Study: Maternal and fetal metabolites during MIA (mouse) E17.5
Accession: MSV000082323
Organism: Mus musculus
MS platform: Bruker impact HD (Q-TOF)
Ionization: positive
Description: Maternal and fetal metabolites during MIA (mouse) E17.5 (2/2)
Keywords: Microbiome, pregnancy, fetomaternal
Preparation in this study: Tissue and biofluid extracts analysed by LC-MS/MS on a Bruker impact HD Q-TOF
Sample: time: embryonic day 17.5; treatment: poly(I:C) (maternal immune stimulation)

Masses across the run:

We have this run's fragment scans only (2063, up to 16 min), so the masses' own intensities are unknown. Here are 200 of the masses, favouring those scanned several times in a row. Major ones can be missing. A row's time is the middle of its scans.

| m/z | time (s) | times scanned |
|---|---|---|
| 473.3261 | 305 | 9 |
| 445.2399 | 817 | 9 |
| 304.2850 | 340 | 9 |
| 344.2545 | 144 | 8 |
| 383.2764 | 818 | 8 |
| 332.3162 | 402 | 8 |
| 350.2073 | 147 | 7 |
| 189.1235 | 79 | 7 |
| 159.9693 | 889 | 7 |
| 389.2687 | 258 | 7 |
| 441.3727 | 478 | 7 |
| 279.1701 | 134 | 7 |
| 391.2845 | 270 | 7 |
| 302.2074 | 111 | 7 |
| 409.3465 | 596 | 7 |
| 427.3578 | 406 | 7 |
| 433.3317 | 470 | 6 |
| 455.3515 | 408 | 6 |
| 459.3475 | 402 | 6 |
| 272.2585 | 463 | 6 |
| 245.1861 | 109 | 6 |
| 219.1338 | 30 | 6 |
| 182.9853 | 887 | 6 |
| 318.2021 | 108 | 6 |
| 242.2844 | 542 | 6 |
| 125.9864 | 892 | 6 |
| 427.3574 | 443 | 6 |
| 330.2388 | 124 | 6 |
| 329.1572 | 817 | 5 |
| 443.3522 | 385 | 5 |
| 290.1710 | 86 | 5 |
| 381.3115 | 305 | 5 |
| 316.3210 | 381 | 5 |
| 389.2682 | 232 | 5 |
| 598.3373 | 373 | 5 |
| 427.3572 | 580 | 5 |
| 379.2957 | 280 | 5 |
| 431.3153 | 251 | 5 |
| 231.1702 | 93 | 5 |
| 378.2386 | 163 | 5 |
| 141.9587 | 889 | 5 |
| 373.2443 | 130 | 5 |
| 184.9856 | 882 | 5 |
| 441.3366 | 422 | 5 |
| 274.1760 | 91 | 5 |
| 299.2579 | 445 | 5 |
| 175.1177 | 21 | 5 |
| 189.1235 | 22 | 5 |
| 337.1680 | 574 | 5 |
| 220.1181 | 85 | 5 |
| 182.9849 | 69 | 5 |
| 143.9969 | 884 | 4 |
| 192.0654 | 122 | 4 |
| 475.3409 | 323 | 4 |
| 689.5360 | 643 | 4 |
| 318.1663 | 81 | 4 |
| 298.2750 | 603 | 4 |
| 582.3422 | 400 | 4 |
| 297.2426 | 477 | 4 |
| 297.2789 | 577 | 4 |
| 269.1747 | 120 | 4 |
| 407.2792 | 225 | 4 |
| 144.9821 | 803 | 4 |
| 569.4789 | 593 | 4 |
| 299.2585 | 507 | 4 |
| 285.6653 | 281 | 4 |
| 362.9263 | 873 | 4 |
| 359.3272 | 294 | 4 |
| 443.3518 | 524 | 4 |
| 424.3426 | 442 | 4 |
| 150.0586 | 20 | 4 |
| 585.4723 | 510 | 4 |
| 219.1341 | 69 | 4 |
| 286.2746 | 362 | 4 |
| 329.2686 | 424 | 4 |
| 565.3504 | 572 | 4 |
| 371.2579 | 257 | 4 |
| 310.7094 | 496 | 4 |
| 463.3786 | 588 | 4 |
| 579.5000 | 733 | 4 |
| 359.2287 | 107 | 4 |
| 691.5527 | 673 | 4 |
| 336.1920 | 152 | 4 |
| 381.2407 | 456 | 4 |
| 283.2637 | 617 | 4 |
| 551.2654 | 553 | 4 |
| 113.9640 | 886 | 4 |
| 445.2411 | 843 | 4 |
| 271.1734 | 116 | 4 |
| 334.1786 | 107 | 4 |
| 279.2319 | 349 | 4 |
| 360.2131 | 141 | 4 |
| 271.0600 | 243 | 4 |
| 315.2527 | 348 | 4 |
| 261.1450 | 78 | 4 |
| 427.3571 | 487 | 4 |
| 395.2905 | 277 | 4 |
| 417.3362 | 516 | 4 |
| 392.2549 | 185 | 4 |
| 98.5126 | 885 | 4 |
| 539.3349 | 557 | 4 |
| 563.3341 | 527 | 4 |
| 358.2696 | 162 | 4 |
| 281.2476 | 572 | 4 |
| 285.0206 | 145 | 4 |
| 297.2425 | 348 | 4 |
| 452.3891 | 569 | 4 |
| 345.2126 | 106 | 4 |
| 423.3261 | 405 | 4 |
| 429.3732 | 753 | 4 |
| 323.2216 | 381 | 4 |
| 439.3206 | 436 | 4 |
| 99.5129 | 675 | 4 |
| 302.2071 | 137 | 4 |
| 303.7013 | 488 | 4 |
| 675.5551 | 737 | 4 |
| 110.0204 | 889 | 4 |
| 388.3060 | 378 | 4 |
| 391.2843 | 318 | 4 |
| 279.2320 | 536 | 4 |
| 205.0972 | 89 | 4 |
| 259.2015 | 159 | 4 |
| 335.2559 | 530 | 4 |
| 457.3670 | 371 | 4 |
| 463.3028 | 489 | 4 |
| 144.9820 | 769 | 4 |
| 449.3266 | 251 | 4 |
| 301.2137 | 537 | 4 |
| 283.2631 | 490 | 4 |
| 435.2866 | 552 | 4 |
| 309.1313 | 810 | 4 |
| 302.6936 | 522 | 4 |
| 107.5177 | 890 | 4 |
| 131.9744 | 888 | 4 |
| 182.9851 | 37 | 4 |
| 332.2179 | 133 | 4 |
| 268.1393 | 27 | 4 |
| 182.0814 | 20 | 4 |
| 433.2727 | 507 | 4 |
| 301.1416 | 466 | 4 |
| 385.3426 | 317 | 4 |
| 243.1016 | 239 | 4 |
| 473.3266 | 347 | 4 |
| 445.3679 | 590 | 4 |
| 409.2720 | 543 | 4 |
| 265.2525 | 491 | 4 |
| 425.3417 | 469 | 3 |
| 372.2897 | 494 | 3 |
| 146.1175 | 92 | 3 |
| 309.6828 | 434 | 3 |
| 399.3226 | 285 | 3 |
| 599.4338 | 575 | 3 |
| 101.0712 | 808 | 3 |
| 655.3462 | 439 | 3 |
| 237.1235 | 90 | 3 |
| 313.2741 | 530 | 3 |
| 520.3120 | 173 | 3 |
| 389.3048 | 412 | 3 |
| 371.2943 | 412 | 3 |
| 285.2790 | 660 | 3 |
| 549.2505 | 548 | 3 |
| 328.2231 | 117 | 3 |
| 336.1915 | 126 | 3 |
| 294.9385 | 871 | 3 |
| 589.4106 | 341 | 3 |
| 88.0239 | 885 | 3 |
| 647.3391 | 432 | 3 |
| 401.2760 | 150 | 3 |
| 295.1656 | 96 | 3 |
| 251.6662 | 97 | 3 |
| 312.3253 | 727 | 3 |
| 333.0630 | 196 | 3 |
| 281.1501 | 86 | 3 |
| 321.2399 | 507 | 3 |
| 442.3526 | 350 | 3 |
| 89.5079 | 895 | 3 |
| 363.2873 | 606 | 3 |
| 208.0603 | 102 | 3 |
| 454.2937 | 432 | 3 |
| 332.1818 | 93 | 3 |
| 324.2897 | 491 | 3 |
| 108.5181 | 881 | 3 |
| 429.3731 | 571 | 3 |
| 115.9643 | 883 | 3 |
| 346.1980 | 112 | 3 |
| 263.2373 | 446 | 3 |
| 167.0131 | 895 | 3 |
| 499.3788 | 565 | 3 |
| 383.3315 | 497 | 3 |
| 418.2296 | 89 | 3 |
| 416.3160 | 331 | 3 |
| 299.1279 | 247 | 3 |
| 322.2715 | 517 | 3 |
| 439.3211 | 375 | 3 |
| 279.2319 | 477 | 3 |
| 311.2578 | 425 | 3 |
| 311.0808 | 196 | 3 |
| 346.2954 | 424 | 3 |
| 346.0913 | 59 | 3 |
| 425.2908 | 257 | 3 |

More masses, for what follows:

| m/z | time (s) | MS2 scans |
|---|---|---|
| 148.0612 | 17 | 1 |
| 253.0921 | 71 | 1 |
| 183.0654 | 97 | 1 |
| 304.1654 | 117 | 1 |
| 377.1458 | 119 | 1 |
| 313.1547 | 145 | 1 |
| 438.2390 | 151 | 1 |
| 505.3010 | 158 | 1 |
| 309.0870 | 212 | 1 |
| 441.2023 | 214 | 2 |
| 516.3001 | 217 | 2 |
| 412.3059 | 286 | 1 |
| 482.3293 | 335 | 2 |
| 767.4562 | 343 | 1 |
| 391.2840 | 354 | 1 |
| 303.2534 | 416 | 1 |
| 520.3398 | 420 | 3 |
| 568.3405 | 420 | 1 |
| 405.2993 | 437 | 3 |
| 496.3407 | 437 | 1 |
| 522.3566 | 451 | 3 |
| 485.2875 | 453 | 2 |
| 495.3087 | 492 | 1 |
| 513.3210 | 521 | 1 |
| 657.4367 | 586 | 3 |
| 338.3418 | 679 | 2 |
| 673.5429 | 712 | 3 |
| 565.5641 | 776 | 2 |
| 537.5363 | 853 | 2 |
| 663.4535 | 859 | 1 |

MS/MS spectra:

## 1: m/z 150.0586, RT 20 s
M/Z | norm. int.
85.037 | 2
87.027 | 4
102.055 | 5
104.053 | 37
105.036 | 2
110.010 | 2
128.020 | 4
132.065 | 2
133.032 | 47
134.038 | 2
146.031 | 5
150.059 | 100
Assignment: Likely Methionine, CSCCC(N)C(=O)O (C5H11NO2S, [M+H]+). Estimated probability 0.89. Class: Carboxylic acids and derivatives.
Fragment ions: 87.027 = C4H7S+ loss of CH5NO2 | 102.055 = C4H8NO2+ loss of CH4S | 104.053 = C4H10NS+ loss of CH2O2 | 133.032 = C5H9O2S+ loss of NH3 | 150.059 = C5H12NO2S+ (precursor)
Possible structures for C5H11NO2S [M+H]+ (probability): 0.89 Methionine, CSCCC(N)C(=O)O | 0.11 not listed

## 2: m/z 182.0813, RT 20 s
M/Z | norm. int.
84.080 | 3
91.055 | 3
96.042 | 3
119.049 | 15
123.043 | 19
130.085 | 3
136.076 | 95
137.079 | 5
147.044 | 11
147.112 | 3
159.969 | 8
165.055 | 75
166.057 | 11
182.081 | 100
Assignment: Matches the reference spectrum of Tyrosine. Formula C9H11NO3, ion [M+H]+, structure C(c1ccc(O)cc1)C(N)C(=O)O. Belongs to Organic acids and derivatives / Carboxylic acids and derivatives.
Fragment ions: 119.049 = C8H7O+ loss of CH5NO2 | 123.043 = C7H7O2+ loss of C2H5NO | 136.076 = C8H10NO+ loss of CH2O2 | 147.044 = C9H7O2+ loss of H2O + NH3 | 165.055 = C9H9O3+ loss of NH3 | 182.081 = C9H12NO3+ (precursor)

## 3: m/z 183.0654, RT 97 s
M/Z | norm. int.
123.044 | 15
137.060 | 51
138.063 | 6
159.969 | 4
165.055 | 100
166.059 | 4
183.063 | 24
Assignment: [M+H]+ of C9H10O4; best candidate, uncertain: 3,5-Dihydroxyphenylpropionoic acid, O=C(O)CCc1cc(O)cc(O)c1. Estimated probability 0.61.
Fragment ions: 123.044 = C7H7O2+ loss of C2H4O2 | 137.060 = C8H9O2+ loss of CH2O2 | 165.055 = C9H9O3+ loss of H2O | 183.063 = C9H11O4+ (precursor)
Possible structures for C9H10O4 [M+H]+ (probability): 0.61 3,5-Dihydroxyphenylpropionoic acid, O=C(O)CCc1cc(O)cc(O)c1 | 0.39 not listed

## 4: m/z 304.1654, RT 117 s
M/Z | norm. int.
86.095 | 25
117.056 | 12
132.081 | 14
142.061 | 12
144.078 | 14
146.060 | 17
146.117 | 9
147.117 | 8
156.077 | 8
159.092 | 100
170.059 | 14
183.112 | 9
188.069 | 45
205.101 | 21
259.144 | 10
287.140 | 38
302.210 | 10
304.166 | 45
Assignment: Likely Val-trp, CC(C)C(N)C(=O)NC(Cc1c[nH]c2ccccc12)C(=O)O or a close isomer (C16H21N3O3, [M+H]+). Estimated probability 0.80. Class: Carboxylic acids and derivatives.
Fragment ions: 86.095 = C5H12N+ | 117.056 = C5H9O3+ loss of C11H13N3 | 132.081 = C9H10N+ loss of C7H12N2O3 | 142.061 = C5H8N3O2+ loss of C11H14O | 144.078 = C5H10N3O2+ loss of C11H12O | 146.060 = C9H8NO+ loss of C7H14N2O2 | 146.117 = C7H16NO2+ loss of C9H6N2O | 147.117 = C11H15+ loss of C5H7N3O3 | 156.077 = C6H10N3O2+ loss of C10H12O | 159.092 = C10H11N2+ loss of C6H11NO3 | 170.059 = C11H8NO+ loss of C5H14N2O2 | 183.112 = C9H15N2O2+ loss of C7H7NO | 259.144 = C15H19N2O2+ loss of CH3NO | 287.140 = C16H19N2O3+ loss of NH3 | 304.166 = C16H22N3O3+ (precursor)
Possible structures for C16H21N3O3 [M+H]+ (probability): 0.27 Val-trp, CC(C)C(N)C(=O)NC(Cc1c[nH]c2ccccc12)C(=O)O | 0.15 tryptophylvaline, CC(C)C(NC(=O)C(N)Cc1c[nH]c2ccccc12)C(=O)O | 0.04 2-(2-aminopentanoylamino)-3-(1H-indol-3-yl)propanoic acid, CCCC(N)C(=O)NC(Cc1c[nH]c2ccccc12)C(=O)O | 0.54 not listed

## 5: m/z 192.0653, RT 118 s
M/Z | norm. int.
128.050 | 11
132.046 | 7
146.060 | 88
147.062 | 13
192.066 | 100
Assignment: Likely (2-oxo-2,3-dihydro-1H-indol-3-yl)acetic acid, O=C(O)CC1C(O)=Nc2ccccc21 (C10H9NO3, [M+H]+). Estimated probability 0.84. Class: Indoles and derivatives.
Fragment ions: 128.050 = C9H6N+ loss of CH2O2 + H2O | 146.060 = C9H8NO+ loss of CH2O2 | 192.066 = C10H10NO3+ (precursor)
Possible structures for C10H9NO3 [M+H]+ (probability): 0.84 (2-oxo-2,3-dihydro-1H-indol-3-yl)acetic acid, O=C(O)CC1C(O)=Nc2ccccc21 | 0.16 not listed

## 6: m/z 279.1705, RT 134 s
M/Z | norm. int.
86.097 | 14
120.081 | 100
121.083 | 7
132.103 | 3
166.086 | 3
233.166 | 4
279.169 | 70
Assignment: [M+H]+, C15H22N2O3, CC(C)CC(NC(=O)C(N)Cc1ccccc1)C(=O)O, H-Phe-Leu-OH [level 2] The spectrum does not separate it from Phenylalanylisoleucine (CCC(C)C(NC(=O)C(N)Cc1ccccc1)C(=O)O). Compound class: Organic acids and derivatives > Carboxylic acids and derivatives.
Fragment ions: 86.097 = C5H12N+ loss of C10H11NO3 | 120.081 = C8H10N+ loss of C7H13NO3 | 132.103 = C6H14NO2+ loss of C9H9NO | 233.166 = C14H21N2O+ loss of CH2O2 | 279.169 = C15H23N2O3+ (precursor)

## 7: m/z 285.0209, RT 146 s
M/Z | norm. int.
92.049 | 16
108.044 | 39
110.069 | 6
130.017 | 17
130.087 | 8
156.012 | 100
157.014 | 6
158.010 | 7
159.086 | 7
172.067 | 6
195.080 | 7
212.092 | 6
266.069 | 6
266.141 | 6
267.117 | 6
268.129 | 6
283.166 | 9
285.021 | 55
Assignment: [M+H]+ of C10H9ClN4O2S; best candidate, uncertain: Sulfachloropyridazine, Nc1ccc(S(=O)(=O)Nc2ccc(Cl)nn2)cc1. Estimated probability 0.57. Class: Benzene and substituted derivatives.
Fragment ions: 92.049 = C6H6N+ loss of C4H4ClN3O2S | 108.044 = C6H6NO+ loss of C4H4ClN3OS | 130.017 = C4H5ClN3+ loss of C6H5NO2S | 156.012 = C6H6NO2S+ loss of C4H4ClN3 | 285.021 = C10H10ClN4O2S+ (precursor)
Possible structures for C10H9ClN4O2S [M+H]+ (probability): 0.57 Sulfachloropyridazine, Nc1ccc(S(=O)(=O)Nc2ccc(Cl)nn2)cc1 | 0.37 Sulfaclozine, Nc1ccc(S(=O)(=O)Nc2cncc(Cl)n2)cc1 | 0.06 not listed

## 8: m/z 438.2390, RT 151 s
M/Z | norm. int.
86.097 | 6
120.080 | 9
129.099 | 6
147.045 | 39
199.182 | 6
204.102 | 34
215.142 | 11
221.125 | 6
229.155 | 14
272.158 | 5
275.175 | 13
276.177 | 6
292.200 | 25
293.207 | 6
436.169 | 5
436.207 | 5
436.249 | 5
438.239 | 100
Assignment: [M+H]+ of C25H31N3O4; best candidate, uncertain: Dicoumaroyl Spermidine, O=C(C=Cc1ccc(O)cc1)NCCCCNCCCNC(=O)C=Cc1ccc(O)cc1. Estimated probability 0.55.
Fragment ions: 86.097 = C5H12N+ | 120.080 = C8H10N+ | 147.045 = C9H7O2+ | 199.182 = C11H23N2O+ | 204.102 = C12H14NO2+ | 215.142 = C15H19O+ | 229.155 = C11H21N2O3+ | 275.175 = C16H23N2O2+ loss of C9H9NO2 | 292.200 = C16H26N3O2+ loss of C9H6O2 | 438.239 = C25H32N3O4+ (precursor)
Possible structures for C25H31N3O4 [M+H]+ (probability): 0.55 Dicoumaroyl Spermidine, O=C(C=Cc1ccc(O)cc1)NCCCCNCCCNC(=O)C=Cc1ccc(O)cc1 | 0.14 O=C1CC(c2ccc(O)cc2)NCCCN(C(=O)C=Cc2ccc(O)cc2)CCCCN1 | 0.31 not listed

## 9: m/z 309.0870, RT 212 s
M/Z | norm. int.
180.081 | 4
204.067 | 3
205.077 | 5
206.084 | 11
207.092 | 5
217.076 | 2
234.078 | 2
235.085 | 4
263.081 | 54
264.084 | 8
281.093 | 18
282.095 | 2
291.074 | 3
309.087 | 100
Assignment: [M+H]+ of C17H12N2O4; best candidate, uncertain: Flazin, O=C(O)c1cc2c([nH]c3ccccc32)c(-c2ccc(CO)o2)n1. Estimated probability 0.51. Class: Harmala alkaloids.
Fragment ions: 180.081 = C13H10N+ loss of C4H3NO4 | 204.067 = C11H10NO3+ loss of C6H3NO | 205.077 = C14H9N2+ loss of C3H4O4 | 207.092 = C14H11N2+ loss of C3H2O4 | 217.076 = C15H9N2+ loss of C2H4O4 | 263.081 = C16H11N2O2+ loss of CH2O2 | 281.093 = C16H13N2O3+ loss of CO | 291.074 = C17H11N2O3+ loss of H2O | 309.087 = C17H13N2O4+ (precursor)
Possible structures for C17H12N2O4 [M+H]+ (probability): 0.51 Flazin, O=C(O)c1cc2c([nH]c3ccccc32)c(-c2ccc(CO)o2)n1 | 0.49 not listed

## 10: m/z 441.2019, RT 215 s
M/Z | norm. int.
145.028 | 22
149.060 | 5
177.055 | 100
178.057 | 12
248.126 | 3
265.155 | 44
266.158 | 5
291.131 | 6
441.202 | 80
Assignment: Putatively Diferuloyl putrescine (C24H28N2O6, [M+H]+): COc1cc(C=CC(=O)NCCCCNC(=O)C=Cc2ccc(O)c(OC)c2)ccc1O. Compound class: Benzenoids / Phenols.
Fragment ions: 145.028 = C9H5O2+ | 149.060 = C9H9O2+ | 177.055 = C10H9O3+ feruloyl acylium | 265.155 = C14H21N2O3+ loss of C10H8O3 | 441.202 = C24H29N2O6+ (precursor)

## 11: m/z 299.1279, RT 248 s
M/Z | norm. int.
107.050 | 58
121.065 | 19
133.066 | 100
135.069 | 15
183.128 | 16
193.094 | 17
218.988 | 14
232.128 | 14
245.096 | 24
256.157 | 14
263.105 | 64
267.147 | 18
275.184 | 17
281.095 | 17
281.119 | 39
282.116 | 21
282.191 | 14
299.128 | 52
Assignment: Likely Enterolactone, O=C1OCC(Cc2cccc(O)c2)C1Cc1cccc(O)c1 or a close isomer (C18H18O4, [M+H]+). Estimated probability 0.73. Class: Furanoid lignans.
Fragment ions: 107.050 = C7H7O+ loss of C11H12O3 | 121.065 = C8H9O+ loss of C10H10O3 | 133.066 = C9H9O+ loss of C9H10O3 | 245.096 = C18H13O+ loss of 3 H2O | 263.105 = C18H15O2+ loss of 2 H2O | 281.119 = C18H17O3+ loss of H2O | 299.128 = C18H19O4+ (precursor)
Possible structures for C18H18O4 [M+H]+ (probability): 0.34 Enterolactone, O=C1OCC(Cc2cccc(O)c2)C1Cc1cccc(O)c1 | 0.06 3,4-bis[(4-hydroxyphenyl)methyl]oxolan-2-one, O=C1OCC(Cc2ccc(O)cc2)C1Cc1ccc(O)cc1 | 0.60 not listed

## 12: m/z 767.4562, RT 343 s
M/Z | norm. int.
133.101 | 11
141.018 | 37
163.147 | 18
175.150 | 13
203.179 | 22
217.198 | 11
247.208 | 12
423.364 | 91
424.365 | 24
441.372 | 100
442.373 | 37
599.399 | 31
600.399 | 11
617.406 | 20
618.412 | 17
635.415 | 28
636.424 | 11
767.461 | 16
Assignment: Likely Soyasaponin IV, CC1(C)CC(O)C2(C)CCC3(C)C(=CCC4C5(C)CCC(OC6OC(C(=O)O)C(O)C(O)C6OC6OCC(O)C(O)C6O)C(C)(CO)C5CCC43C)C2C1 or a close isomer (C41H66O13, [M+H]+). Estimated probability 0.81.
Fragment ions: 133.101 = C10H13+ | 141.018 = C6H5O4+ | 163.147 = C12H19+ | 203.179 = C15H23+ | 247.208 = C17H27O+ | 423.364 = C30H47O+ | 441.372 = C30H49O2+ | 635.415 = C36H59O9+ loss of C5H8O4 | 767.461 = C41H67O13+ (precursor)
Possible structures for C41H66O13 [M+H]+ (probability): 0.30 Soyasaponin IV, CC1(C)CC(O)C2(C)CCC3(C)C(=CCC4C5(C)CCC(OC6OC(C(=O)O)C(O)C(O)C6OC6OCC(O)C(O)C6O)C(C)(CO)C5CCC43C)C2C1 | 0.05 CC1(C)CC(O)C2(C)CCC3(C)C(=CCC4C5(C)CCC(OC6OC(C(=O)O)C(O)C(O)C6OC6OC(CO)C(O)C6O)C(C)(CO)C5CCC43C)C2C1 | 0.65 not listed

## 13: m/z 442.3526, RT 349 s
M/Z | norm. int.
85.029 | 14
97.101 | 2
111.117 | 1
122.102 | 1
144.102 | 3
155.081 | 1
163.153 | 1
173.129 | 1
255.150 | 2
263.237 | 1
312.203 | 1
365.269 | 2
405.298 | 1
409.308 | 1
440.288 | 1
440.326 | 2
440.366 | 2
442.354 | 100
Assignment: Fragments are those of a acylcarnitine. Mass fits CAR 18:1;O, C25H47NO5, as [M+H]+. Only the carbons, unsaturation and extra oxygens of the chain are known.
Fragment ions: 85.029 = C4H5O2+ | 97.101 = C7H13+ | 111.117 = C8H15+ | 144.102 = C7H14NO2+ | 263.237 = C18H31O+ loss of C7H17NO4 | 365.269 = C22H37O4+ | 442.354 = C25H48NO5+ (precursor)

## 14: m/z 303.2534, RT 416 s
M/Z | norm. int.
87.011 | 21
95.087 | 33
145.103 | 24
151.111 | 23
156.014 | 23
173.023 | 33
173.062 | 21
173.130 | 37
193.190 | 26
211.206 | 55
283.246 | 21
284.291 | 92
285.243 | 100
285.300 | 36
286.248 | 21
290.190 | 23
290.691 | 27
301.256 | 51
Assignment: Tentatively the lipid MG 14:0 (C17H34O4, [M+H]+). Much of the strong signal is not assigned to this ion.

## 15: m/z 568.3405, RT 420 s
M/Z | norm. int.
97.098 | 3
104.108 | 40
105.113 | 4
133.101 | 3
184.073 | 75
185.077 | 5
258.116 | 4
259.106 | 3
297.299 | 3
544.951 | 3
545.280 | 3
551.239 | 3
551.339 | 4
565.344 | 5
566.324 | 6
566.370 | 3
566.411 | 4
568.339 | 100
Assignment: Level 3: LPC 22:6 | C30H50NO7P | [M+H]+.
Fragment ions: 104.108 = C5H14NO+ | 184.073 = C5H15NO4P+ | 568.339 = C30H51NO7P+ (precursor)

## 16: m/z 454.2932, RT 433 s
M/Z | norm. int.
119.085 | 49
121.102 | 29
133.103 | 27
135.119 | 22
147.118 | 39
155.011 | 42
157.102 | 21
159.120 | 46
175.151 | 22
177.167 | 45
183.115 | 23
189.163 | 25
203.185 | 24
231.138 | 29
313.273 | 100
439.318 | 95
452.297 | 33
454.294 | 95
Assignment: [M+H]+ of LPE 16:0, C21H44NO7P (rule-based lipid annotation). Branching and the place of the chain on the backbone are not determined.
Fragment ions: 119.085 = C9H11+ | 121.102 = C9H13+ | 155.011 = C3H8O5P+ | 157.102 = C12H13+ | 183.115 = C7H20O3P+ | 189.163 = C14H21+ | 231.138 = C15H19O2+ | 313.273 = C19H37O3+ loss of C2H8NO4P | 454.294 = C21H45NO7P+ (precursor)

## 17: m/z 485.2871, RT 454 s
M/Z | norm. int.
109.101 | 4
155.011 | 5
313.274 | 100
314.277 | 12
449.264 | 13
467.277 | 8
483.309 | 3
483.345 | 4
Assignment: Tentative: LPG 16:0 (C22H45O9P, [M+H]+). Branching and the place of the chain on the backbone are not determined. Class: lysophosphatidylglycerol.
Fragment ions: 109.101 = C8H13+ | 155.011 = C3H8O5P+ | 313.274 = C19H37O3+ loss of C3H9O6P | 449.264 = C22H42O7P+ loss of 2 H2O

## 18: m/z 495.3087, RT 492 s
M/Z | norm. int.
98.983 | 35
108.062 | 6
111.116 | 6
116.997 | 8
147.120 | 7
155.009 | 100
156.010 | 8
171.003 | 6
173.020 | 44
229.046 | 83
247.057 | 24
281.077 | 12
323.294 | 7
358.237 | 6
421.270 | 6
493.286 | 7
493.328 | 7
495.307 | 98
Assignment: Likely the lipid LPG O-18:2 (C24H47O8P, [M+H]+). Estimated probability 0.71.
Fragment ions: 98.983 = H4O4P+ | 111.116 = C8H15+ | 155.009 = C3H8O5P+ | 173.020 = C3H10O6P+ | 229.046 = C6H14O7P+ | 247.057 = C6H16O8P+ | 281.077 = C10H18O7P+ | 323.294 = C21H39O2+ loss of C3H9O6P | 421.270 = C21H42O6P+ loss of C3H6O2 | 495.307 = C24H48O8P+ (precursor)

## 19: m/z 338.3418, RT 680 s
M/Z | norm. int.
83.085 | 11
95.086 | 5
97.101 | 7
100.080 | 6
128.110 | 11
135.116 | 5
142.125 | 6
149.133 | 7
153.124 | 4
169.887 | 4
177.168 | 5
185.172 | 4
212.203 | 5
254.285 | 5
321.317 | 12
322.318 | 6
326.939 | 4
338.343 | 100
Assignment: Tentatively the lipid FA 22:1 amide (C22H43NO, [M+H]+).

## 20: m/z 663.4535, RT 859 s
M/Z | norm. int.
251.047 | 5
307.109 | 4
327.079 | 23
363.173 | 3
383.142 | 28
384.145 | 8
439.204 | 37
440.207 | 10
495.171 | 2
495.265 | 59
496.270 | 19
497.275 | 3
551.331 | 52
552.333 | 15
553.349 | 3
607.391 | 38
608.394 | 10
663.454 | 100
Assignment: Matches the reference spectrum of Tris(2,4-di-tert-butylphenyl)phosphate. Formula C42H63O4P, ion [M+H]+, structure CC(C)(C)c1ccc(OP(=O)(Oc2ccc(C(C)(C)C)cc2C(C)(C)C)Oc2ccc(C(C)(C)C)cc2C(C)(C)C)c(C(C)(C)C)c1. (Organic phosphoric acids and derivatives).
Fragment ions: 383.142 = C22H24O4P+ | 439.204 = C26H32O4P+ | 495.265 = C30H40O4P+ loss of C12H24 | 551.331 = C34H48O4P+ loss of C8H16 | 607.391 = C38H56O4P+ loss of C4H8 | 663.454 = C42H64O4P+ (precursor)

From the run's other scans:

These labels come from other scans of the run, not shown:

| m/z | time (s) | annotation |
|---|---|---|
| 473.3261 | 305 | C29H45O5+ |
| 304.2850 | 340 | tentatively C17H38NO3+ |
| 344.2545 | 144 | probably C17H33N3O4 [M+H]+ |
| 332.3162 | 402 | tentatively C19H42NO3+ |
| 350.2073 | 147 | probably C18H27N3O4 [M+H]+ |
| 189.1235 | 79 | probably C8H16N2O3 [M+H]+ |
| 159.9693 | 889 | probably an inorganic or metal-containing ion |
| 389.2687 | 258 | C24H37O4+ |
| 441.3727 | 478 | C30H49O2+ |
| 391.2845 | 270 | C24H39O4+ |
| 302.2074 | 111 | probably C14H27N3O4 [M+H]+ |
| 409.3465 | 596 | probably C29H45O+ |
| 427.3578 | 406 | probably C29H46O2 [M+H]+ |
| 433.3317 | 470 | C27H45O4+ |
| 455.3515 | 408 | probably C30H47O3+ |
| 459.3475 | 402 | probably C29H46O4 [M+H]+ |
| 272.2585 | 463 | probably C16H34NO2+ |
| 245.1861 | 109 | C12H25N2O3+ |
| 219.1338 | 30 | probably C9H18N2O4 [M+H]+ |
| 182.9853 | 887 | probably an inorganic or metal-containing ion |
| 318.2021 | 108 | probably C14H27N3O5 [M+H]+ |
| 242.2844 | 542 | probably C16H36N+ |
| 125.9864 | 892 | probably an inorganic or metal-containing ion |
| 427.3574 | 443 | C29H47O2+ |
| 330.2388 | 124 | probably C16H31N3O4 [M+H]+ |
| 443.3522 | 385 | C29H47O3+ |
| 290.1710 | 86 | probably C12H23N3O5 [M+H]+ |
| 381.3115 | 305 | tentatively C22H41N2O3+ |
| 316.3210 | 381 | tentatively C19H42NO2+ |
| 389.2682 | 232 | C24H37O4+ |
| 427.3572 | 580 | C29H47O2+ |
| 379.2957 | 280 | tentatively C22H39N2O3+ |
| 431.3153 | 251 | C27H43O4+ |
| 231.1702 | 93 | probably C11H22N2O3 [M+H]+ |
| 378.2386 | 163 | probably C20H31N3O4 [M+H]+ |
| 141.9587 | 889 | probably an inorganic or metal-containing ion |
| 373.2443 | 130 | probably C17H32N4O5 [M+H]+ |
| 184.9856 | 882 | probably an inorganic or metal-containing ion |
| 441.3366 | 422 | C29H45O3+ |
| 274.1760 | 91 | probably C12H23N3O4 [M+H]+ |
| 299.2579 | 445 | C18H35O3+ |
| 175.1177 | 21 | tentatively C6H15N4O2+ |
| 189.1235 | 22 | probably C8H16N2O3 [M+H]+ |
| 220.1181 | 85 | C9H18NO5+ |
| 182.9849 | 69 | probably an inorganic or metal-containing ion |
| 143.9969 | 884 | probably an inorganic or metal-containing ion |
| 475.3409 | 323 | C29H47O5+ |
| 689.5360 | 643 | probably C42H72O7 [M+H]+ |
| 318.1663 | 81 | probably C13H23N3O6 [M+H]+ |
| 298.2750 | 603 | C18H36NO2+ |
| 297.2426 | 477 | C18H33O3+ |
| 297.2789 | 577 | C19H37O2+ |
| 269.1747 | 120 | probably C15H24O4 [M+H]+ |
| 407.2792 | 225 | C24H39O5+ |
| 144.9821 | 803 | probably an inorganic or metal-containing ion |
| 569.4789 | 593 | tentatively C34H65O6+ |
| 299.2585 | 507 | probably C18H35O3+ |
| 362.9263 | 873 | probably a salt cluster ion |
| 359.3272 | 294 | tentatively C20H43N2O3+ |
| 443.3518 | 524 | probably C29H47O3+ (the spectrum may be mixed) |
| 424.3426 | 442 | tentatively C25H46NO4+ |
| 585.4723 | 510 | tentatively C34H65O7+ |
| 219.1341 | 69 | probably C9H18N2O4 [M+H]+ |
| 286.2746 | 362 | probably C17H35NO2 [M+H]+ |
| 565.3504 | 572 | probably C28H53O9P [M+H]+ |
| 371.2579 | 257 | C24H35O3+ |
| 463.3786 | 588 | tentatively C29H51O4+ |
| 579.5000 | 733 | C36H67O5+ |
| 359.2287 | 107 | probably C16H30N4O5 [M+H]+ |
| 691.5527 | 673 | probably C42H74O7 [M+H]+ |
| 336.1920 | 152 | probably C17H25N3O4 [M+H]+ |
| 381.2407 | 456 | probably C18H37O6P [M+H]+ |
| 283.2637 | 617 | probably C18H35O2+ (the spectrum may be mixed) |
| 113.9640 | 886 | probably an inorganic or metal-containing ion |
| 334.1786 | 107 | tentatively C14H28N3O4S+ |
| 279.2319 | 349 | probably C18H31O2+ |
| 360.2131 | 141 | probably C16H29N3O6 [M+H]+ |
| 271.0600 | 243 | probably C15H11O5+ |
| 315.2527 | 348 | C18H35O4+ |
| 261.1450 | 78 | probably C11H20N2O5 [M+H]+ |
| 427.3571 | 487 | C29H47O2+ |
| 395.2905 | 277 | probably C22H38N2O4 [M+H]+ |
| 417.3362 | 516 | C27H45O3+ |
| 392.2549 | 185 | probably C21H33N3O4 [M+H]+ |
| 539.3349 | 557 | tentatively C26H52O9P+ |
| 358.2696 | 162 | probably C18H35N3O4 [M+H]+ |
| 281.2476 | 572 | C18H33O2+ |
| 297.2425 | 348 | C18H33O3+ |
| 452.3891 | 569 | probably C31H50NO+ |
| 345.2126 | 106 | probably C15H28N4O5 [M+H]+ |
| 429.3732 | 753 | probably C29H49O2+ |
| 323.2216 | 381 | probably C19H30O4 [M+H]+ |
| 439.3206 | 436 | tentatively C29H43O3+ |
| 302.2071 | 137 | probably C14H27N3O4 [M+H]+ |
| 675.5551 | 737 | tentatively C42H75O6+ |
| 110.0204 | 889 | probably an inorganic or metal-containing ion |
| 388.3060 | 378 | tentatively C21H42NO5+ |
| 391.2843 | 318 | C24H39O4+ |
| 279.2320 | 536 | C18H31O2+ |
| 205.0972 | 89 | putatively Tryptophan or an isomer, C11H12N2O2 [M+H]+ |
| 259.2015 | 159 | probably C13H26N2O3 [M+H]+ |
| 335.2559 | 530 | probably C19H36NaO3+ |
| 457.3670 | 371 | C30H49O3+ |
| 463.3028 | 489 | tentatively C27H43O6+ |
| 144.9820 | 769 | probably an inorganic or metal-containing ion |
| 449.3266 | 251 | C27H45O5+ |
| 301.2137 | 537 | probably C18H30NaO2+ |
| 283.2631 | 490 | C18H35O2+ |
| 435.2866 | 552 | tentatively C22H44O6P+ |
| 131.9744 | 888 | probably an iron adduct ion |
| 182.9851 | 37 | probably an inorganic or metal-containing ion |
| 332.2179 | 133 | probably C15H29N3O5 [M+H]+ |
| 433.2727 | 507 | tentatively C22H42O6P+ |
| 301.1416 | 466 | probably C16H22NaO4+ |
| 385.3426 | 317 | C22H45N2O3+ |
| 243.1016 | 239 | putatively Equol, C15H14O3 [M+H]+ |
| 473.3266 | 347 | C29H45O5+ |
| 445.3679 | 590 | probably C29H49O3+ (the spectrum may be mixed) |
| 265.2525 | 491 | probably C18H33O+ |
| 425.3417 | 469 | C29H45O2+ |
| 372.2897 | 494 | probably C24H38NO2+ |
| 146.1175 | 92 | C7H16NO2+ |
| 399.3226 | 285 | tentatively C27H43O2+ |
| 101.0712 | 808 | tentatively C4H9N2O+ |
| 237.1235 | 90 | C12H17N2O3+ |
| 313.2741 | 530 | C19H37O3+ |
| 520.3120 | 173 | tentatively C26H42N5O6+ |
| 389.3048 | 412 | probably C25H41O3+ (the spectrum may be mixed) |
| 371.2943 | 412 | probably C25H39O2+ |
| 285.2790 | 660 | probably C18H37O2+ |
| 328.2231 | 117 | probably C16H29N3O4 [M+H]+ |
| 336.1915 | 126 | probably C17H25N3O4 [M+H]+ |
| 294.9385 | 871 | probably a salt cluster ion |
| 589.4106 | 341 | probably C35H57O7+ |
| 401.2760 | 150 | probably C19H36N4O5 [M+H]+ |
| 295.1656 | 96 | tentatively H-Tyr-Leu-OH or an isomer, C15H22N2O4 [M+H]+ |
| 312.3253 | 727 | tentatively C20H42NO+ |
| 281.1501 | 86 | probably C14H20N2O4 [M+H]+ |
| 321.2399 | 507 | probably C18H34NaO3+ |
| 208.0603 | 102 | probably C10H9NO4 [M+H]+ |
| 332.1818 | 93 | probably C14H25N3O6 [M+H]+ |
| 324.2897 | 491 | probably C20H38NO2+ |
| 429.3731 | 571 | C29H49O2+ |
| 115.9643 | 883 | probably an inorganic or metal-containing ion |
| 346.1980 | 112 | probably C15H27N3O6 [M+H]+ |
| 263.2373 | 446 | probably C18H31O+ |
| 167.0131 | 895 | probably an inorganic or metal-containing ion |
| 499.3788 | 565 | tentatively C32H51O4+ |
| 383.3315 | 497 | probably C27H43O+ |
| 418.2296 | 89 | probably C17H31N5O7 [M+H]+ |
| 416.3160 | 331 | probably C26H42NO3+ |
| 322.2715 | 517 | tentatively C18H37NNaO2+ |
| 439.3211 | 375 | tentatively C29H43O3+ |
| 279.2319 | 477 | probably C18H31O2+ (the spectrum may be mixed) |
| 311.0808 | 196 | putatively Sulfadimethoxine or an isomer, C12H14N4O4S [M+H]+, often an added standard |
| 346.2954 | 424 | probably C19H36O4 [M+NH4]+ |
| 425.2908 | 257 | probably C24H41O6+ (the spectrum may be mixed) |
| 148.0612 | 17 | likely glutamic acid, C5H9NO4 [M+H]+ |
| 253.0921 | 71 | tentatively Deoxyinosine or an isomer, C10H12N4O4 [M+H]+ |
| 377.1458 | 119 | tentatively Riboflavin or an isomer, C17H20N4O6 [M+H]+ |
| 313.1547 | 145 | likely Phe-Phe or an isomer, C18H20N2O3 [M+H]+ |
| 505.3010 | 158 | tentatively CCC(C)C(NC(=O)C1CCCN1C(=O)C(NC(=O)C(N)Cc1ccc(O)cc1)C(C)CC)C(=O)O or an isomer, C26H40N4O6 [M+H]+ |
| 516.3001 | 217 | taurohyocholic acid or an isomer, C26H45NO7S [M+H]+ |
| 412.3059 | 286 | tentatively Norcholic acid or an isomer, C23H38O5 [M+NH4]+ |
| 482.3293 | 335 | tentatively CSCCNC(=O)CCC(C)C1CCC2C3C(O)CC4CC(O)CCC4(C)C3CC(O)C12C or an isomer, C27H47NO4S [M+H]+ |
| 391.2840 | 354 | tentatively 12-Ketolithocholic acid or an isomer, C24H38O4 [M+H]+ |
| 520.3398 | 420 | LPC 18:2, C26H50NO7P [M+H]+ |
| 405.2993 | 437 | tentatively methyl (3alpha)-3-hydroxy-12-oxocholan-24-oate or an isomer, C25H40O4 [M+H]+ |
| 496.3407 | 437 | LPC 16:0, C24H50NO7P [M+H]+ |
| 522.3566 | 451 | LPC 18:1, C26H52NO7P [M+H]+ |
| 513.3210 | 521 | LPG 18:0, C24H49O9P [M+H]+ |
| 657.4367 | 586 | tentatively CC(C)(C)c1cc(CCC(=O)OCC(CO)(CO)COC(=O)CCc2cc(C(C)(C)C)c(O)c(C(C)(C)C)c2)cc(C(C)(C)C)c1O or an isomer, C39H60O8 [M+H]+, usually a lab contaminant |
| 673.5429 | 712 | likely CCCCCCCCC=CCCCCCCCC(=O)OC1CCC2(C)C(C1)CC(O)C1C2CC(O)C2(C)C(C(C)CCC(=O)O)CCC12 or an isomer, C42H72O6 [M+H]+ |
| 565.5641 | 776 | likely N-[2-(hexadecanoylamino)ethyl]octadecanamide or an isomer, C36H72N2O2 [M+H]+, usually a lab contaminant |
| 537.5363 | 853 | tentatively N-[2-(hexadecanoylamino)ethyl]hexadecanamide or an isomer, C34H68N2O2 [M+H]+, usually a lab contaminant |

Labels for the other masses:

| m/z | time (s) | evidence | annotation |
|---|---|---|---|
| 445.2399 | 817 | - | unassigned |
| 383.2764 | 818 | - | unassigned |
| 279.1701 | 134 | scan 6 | putatively H-Phe-Leu-OH or an isomer, C15H22N2O3 [M+H]+ |
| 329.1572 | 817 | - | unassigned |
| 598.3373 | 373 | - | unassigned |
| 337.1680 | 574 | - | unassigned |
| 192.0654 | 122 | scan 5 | likely (2-oxo-2,3-dihydro-1H-indol-3-yl)acetic acid, C10H9NO3 [M+H]+ |
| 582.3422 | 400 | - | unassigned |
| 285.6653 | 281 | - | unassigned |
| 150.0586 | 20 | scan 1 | likely Methionine, C5H11NO2S [M+H]+ |
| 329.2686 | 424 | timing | probably [M+H]+ of the molecule that gives 346.2954 (C19H36O4) |
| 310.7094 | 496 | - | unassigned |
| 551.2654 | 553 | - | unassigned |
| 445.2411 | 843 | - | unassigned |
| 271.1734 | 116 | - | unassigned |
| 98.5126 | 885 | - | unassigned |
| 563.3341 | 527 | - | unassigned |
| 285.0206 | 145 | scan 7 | tentatively Sulfachloropyridazine, C10H9ClN4O2S [M+H]+, often an added standard |
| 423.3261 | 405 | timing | probably [M+H-2H2O]+ of the molecule that gives 459.3475 (C29H46O4) |
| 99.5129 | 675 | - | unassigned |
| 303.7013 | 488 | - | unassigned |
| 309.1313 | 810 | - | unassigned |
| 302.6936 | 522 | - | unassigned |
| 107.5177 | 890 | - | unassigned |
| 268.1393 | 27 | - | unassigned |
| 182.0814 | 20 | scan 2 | putatively Tyrosine, C9H11NO3 [M+H]+ |
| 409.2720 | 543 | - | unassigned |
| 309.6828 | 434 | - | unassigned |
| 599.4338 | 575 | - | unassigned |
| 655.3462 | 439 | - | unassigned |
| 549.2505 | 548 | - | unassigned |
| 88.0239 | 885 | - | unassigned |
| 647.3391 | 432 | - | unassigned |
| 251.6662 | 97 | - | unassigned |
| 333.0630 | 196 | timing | probably [M+Na]+ of the molecule that gives 311.0808 (putatively Sulfadimethoxine or an isomer), often an added standard |
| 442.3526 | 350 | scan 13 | CAR 18:1;O, C25H47NO5 [M+H]+ |
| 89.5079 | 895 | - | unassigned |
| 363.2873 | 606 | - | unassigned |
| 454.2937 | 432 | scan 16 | LPE 16:0, C21H44NO7P [M+H]+ |
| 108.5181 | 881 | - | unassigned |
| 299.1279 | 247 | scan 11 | likely Enterolactone or an isomer, C18H18O4 [M+H]+ |
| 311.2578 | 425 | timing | probably [M+H-H2O]+ of the molecule that gives 346.2954 (C19H36O4) |
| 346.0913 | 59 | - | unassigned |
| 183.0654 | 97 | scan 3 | tentatively 3,5-Dihydroxyphenylpropionoic acid, C9H10O4 [M+H]+ |
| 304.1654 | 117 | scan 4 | likely Val-trp or an isomer, C16H21N3O3 [M+H]+ |
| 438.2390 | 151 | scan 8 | tentatively Dicoumaroyl Spermidine, C25H31N3O4 [M+H]+ |
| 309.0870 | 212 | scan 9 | tentatively Flazin, C17H12N2O4 [M+H]+ |
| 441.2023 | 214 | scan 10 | putatively Diferuloyl putrescine, C24H28N2O6 [M+H]+ |
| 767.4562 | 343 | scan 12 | likely Soyasaponin IV or an isomer, C41H66O13 [M+H]+ |
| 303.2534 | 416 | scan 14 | tentatively MG 14:0, C17H34O4 [M+H]+ (the spectrum may be mixed) |
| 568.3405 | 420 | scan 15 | LPC 22:6, C30H50NO7P [M+H]+ |
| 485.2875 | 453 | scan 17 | tentatively LPG 16:0 or an isomer, C22H45O9P [M+H]+ |
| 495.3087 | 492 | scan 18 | likely LPG O-18:2, C24H47O8P [M+H]+ |
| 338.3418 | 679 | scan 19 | tentatively FA 22:1 amide, C22H43NO [M+H]+, usually a lab contaminant |
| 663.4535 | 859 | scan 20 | putatively Tris(2,4-di-tert-butylphenyl)phosphate, C42H63O4P [M+H]+, usually a lab contaminant |

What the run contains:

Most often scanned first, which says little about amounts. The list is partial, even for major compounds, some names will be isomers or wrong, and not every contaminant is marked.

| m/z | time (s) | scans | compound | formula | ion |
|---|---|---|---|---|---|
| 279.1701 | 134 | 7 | putatively H-Phe-Leu-OH or an isomer | C15H22N2O3 | [M+H]+ |
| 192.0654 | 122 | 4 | likely (2-oxo-2,3-dihydro-1H-indol-3-yl)acetic acid | C10H9NO3 | [M+H]+ |
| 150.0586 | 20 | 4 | likely Methionine | C5H11NO2S | [M+H]+ |
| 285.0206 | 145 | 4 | tentatively Sulfachloropyridazine, often an added standard | C10H9ClN4O2S | [M+H]+ |
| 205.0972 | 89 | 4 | putatively Tryptophan or an isomer | C11H12N2O2 | [M+H]+ |
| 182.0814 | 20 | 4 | putatively Tyrosine | C9H11NO3 | [M+H]+ |
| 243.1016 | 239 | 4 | putatively Equol | C15H14O3 | [M+H]+ |
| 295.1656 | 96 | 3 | tentatively H-Tyr-Leu-OH or an isomer | C15H22N2O4 | [M+H]+ |
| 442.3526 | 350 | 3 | CAR 18:1;O | C25H47NO5 | [M+H]+ |
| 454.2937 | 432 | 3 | LPE 16:0 | C21H44NO7P | [M+H]+ |
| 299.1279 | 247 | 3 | likely Enterolactone or an isomer | C18H18O4 | [M+H]+ |
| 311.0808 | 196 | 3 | putatively Sulfadimethoxine or an isomer, often an added standard | C12H14N4O4S | [M+H]+ |
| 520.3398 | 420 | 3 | LPC 18:2 | C26H50NO7P | [M+H]+ |
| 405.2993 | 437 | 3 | tentatively methyl (3alpha)-3-hydroxy-12-oxocholan-24-oate or an isomer | C25H40O4 | [M+H]+ |
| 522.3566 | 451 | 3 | LPC 18:1 | C26H52NO7P | [M+H]+ |
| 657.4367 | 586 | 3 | tentatively CC(C)(C)c1cc(CCC(=O)OCC(CO)(CO)COC(=O)CCc2cc(C(C)(C)C)c(O)c(C(C)(C)C)c2)cc(C(C)(C)C)c1O or an isomer, usually a lab contaminant | C39H60O8 | [M+H]+ |
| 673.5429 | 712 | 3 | likely CCCCCCCCC=CCCCCCCCC(=O)OC1CCC2(C)C(C1)CC(O)C1C2CC(O)C2(C)C(C(C)CCC(=O)O)CCC12 or an isomer | C42H72O6 | [M+H]+ |
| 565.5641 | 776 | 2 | likely N-[2-(hexadecanoylamino)ethyl]octadecanamide or an isomer, usually a lab contaminant | C36H72N2O2 | [M+H]+ |
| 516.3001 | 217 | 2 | taurohyocholic acid or an isomer | C26H45NO7S | [M+H]+ |
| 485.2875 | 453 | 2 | tentatively LPG 16:0 or an isomer | C22H45O9P | [M+H]+ |
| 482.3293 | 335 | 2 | tentatively CSCCNC(=O)CCC(C)C1CCC2C3C(O)CC4CC(O)CCC4(C)C3CC(O)C12C or an isomer | C27H47NO4S | [M+H]+ |
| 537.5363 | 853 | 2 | tentatively N-[2-(hexadecanoylamino)ethyl]hexadecanamide or an isomer, usually a lab contaminant | C34H68N2O2 | [M+H]+ |
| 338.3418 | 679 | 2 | tentatively FA 22:1 amide, usually a lab contaminant | C22H43NO | [M+H]+ |
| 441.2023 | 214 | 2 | putatively Diferuloyl putrescine | C24H28N2O6 | [M+H]+ |
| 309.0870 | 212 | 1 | tentatively Flazin | C17H12N2O4 | [M+H]+ |
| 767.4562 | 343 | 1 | likely Soyasaponin IV or an isomer | C41H66O13 | [M+H]+ |
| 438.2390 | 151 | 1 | tentatively Dicoumaroyl Spermidine | C25H31N3O4 | [M+H]+ |
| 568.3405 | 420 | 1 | LPC 22:6 | C30H50NO7P | [M+H]+ |
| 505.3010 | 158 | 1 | tentatively CCC(C)C(NC(=O)C1CCCN1C(=O)C(NC(=O)C(N)Cc1ccc(O)cc1)C(C)CC)C(=O)O or an isomer | C26H40N4O6 | [M+H]+ |
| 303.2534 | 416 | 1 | tentatively MG 14:0 (the spectrum may be mixed) | C17H34O4 | [M+H]+ |
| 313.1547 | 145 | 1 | likely Phe-Phe or an isomer | C18H20N2O3 | [M+H]+ |
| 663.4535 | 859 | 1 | putatively Tris(2,4-di-tert-butylphenyl)phosphate, usually a lab contaminant | C42H63O4P | [M+H]+ |
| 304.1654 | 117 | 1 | likely Val-trp or an isomer | C16H21N3O3 | [M+H]+ |
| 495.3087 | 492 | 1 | likely LPG O-18:2 | C24H47O8P | [M+H]+ |
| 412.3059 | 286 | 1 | tentatively Norcholic acid or an isomer | C23H38O5 | [M+NH4]+ |
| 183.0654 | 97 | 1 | tentatively 3,5-Dihydroxyphenylpropionoic acid | C9H10O4 | [M+H]+ |
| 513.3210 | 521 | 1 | LPG 18:0 | C24H49O9P | [M+H]+ |
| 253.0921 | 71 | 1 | tentatively Deoxyinosine or an isomer | C10H12N4O4 | [M+H]+ |
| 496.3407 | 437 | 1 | LPC 16:0 | C24H50NO7P | [M+H]+ |
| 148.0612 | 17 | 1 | likely glutamic acid | C5H9NO4 | [M+H]+ |
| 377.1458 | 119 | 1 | tentatively Riboflavin or an isomer | C17H20N4O6 | [M+H]+ |
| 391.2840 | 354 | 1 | tentatively 12-Ketolithocholic acid or an isomer | C24H38O4 | [M+H]+ |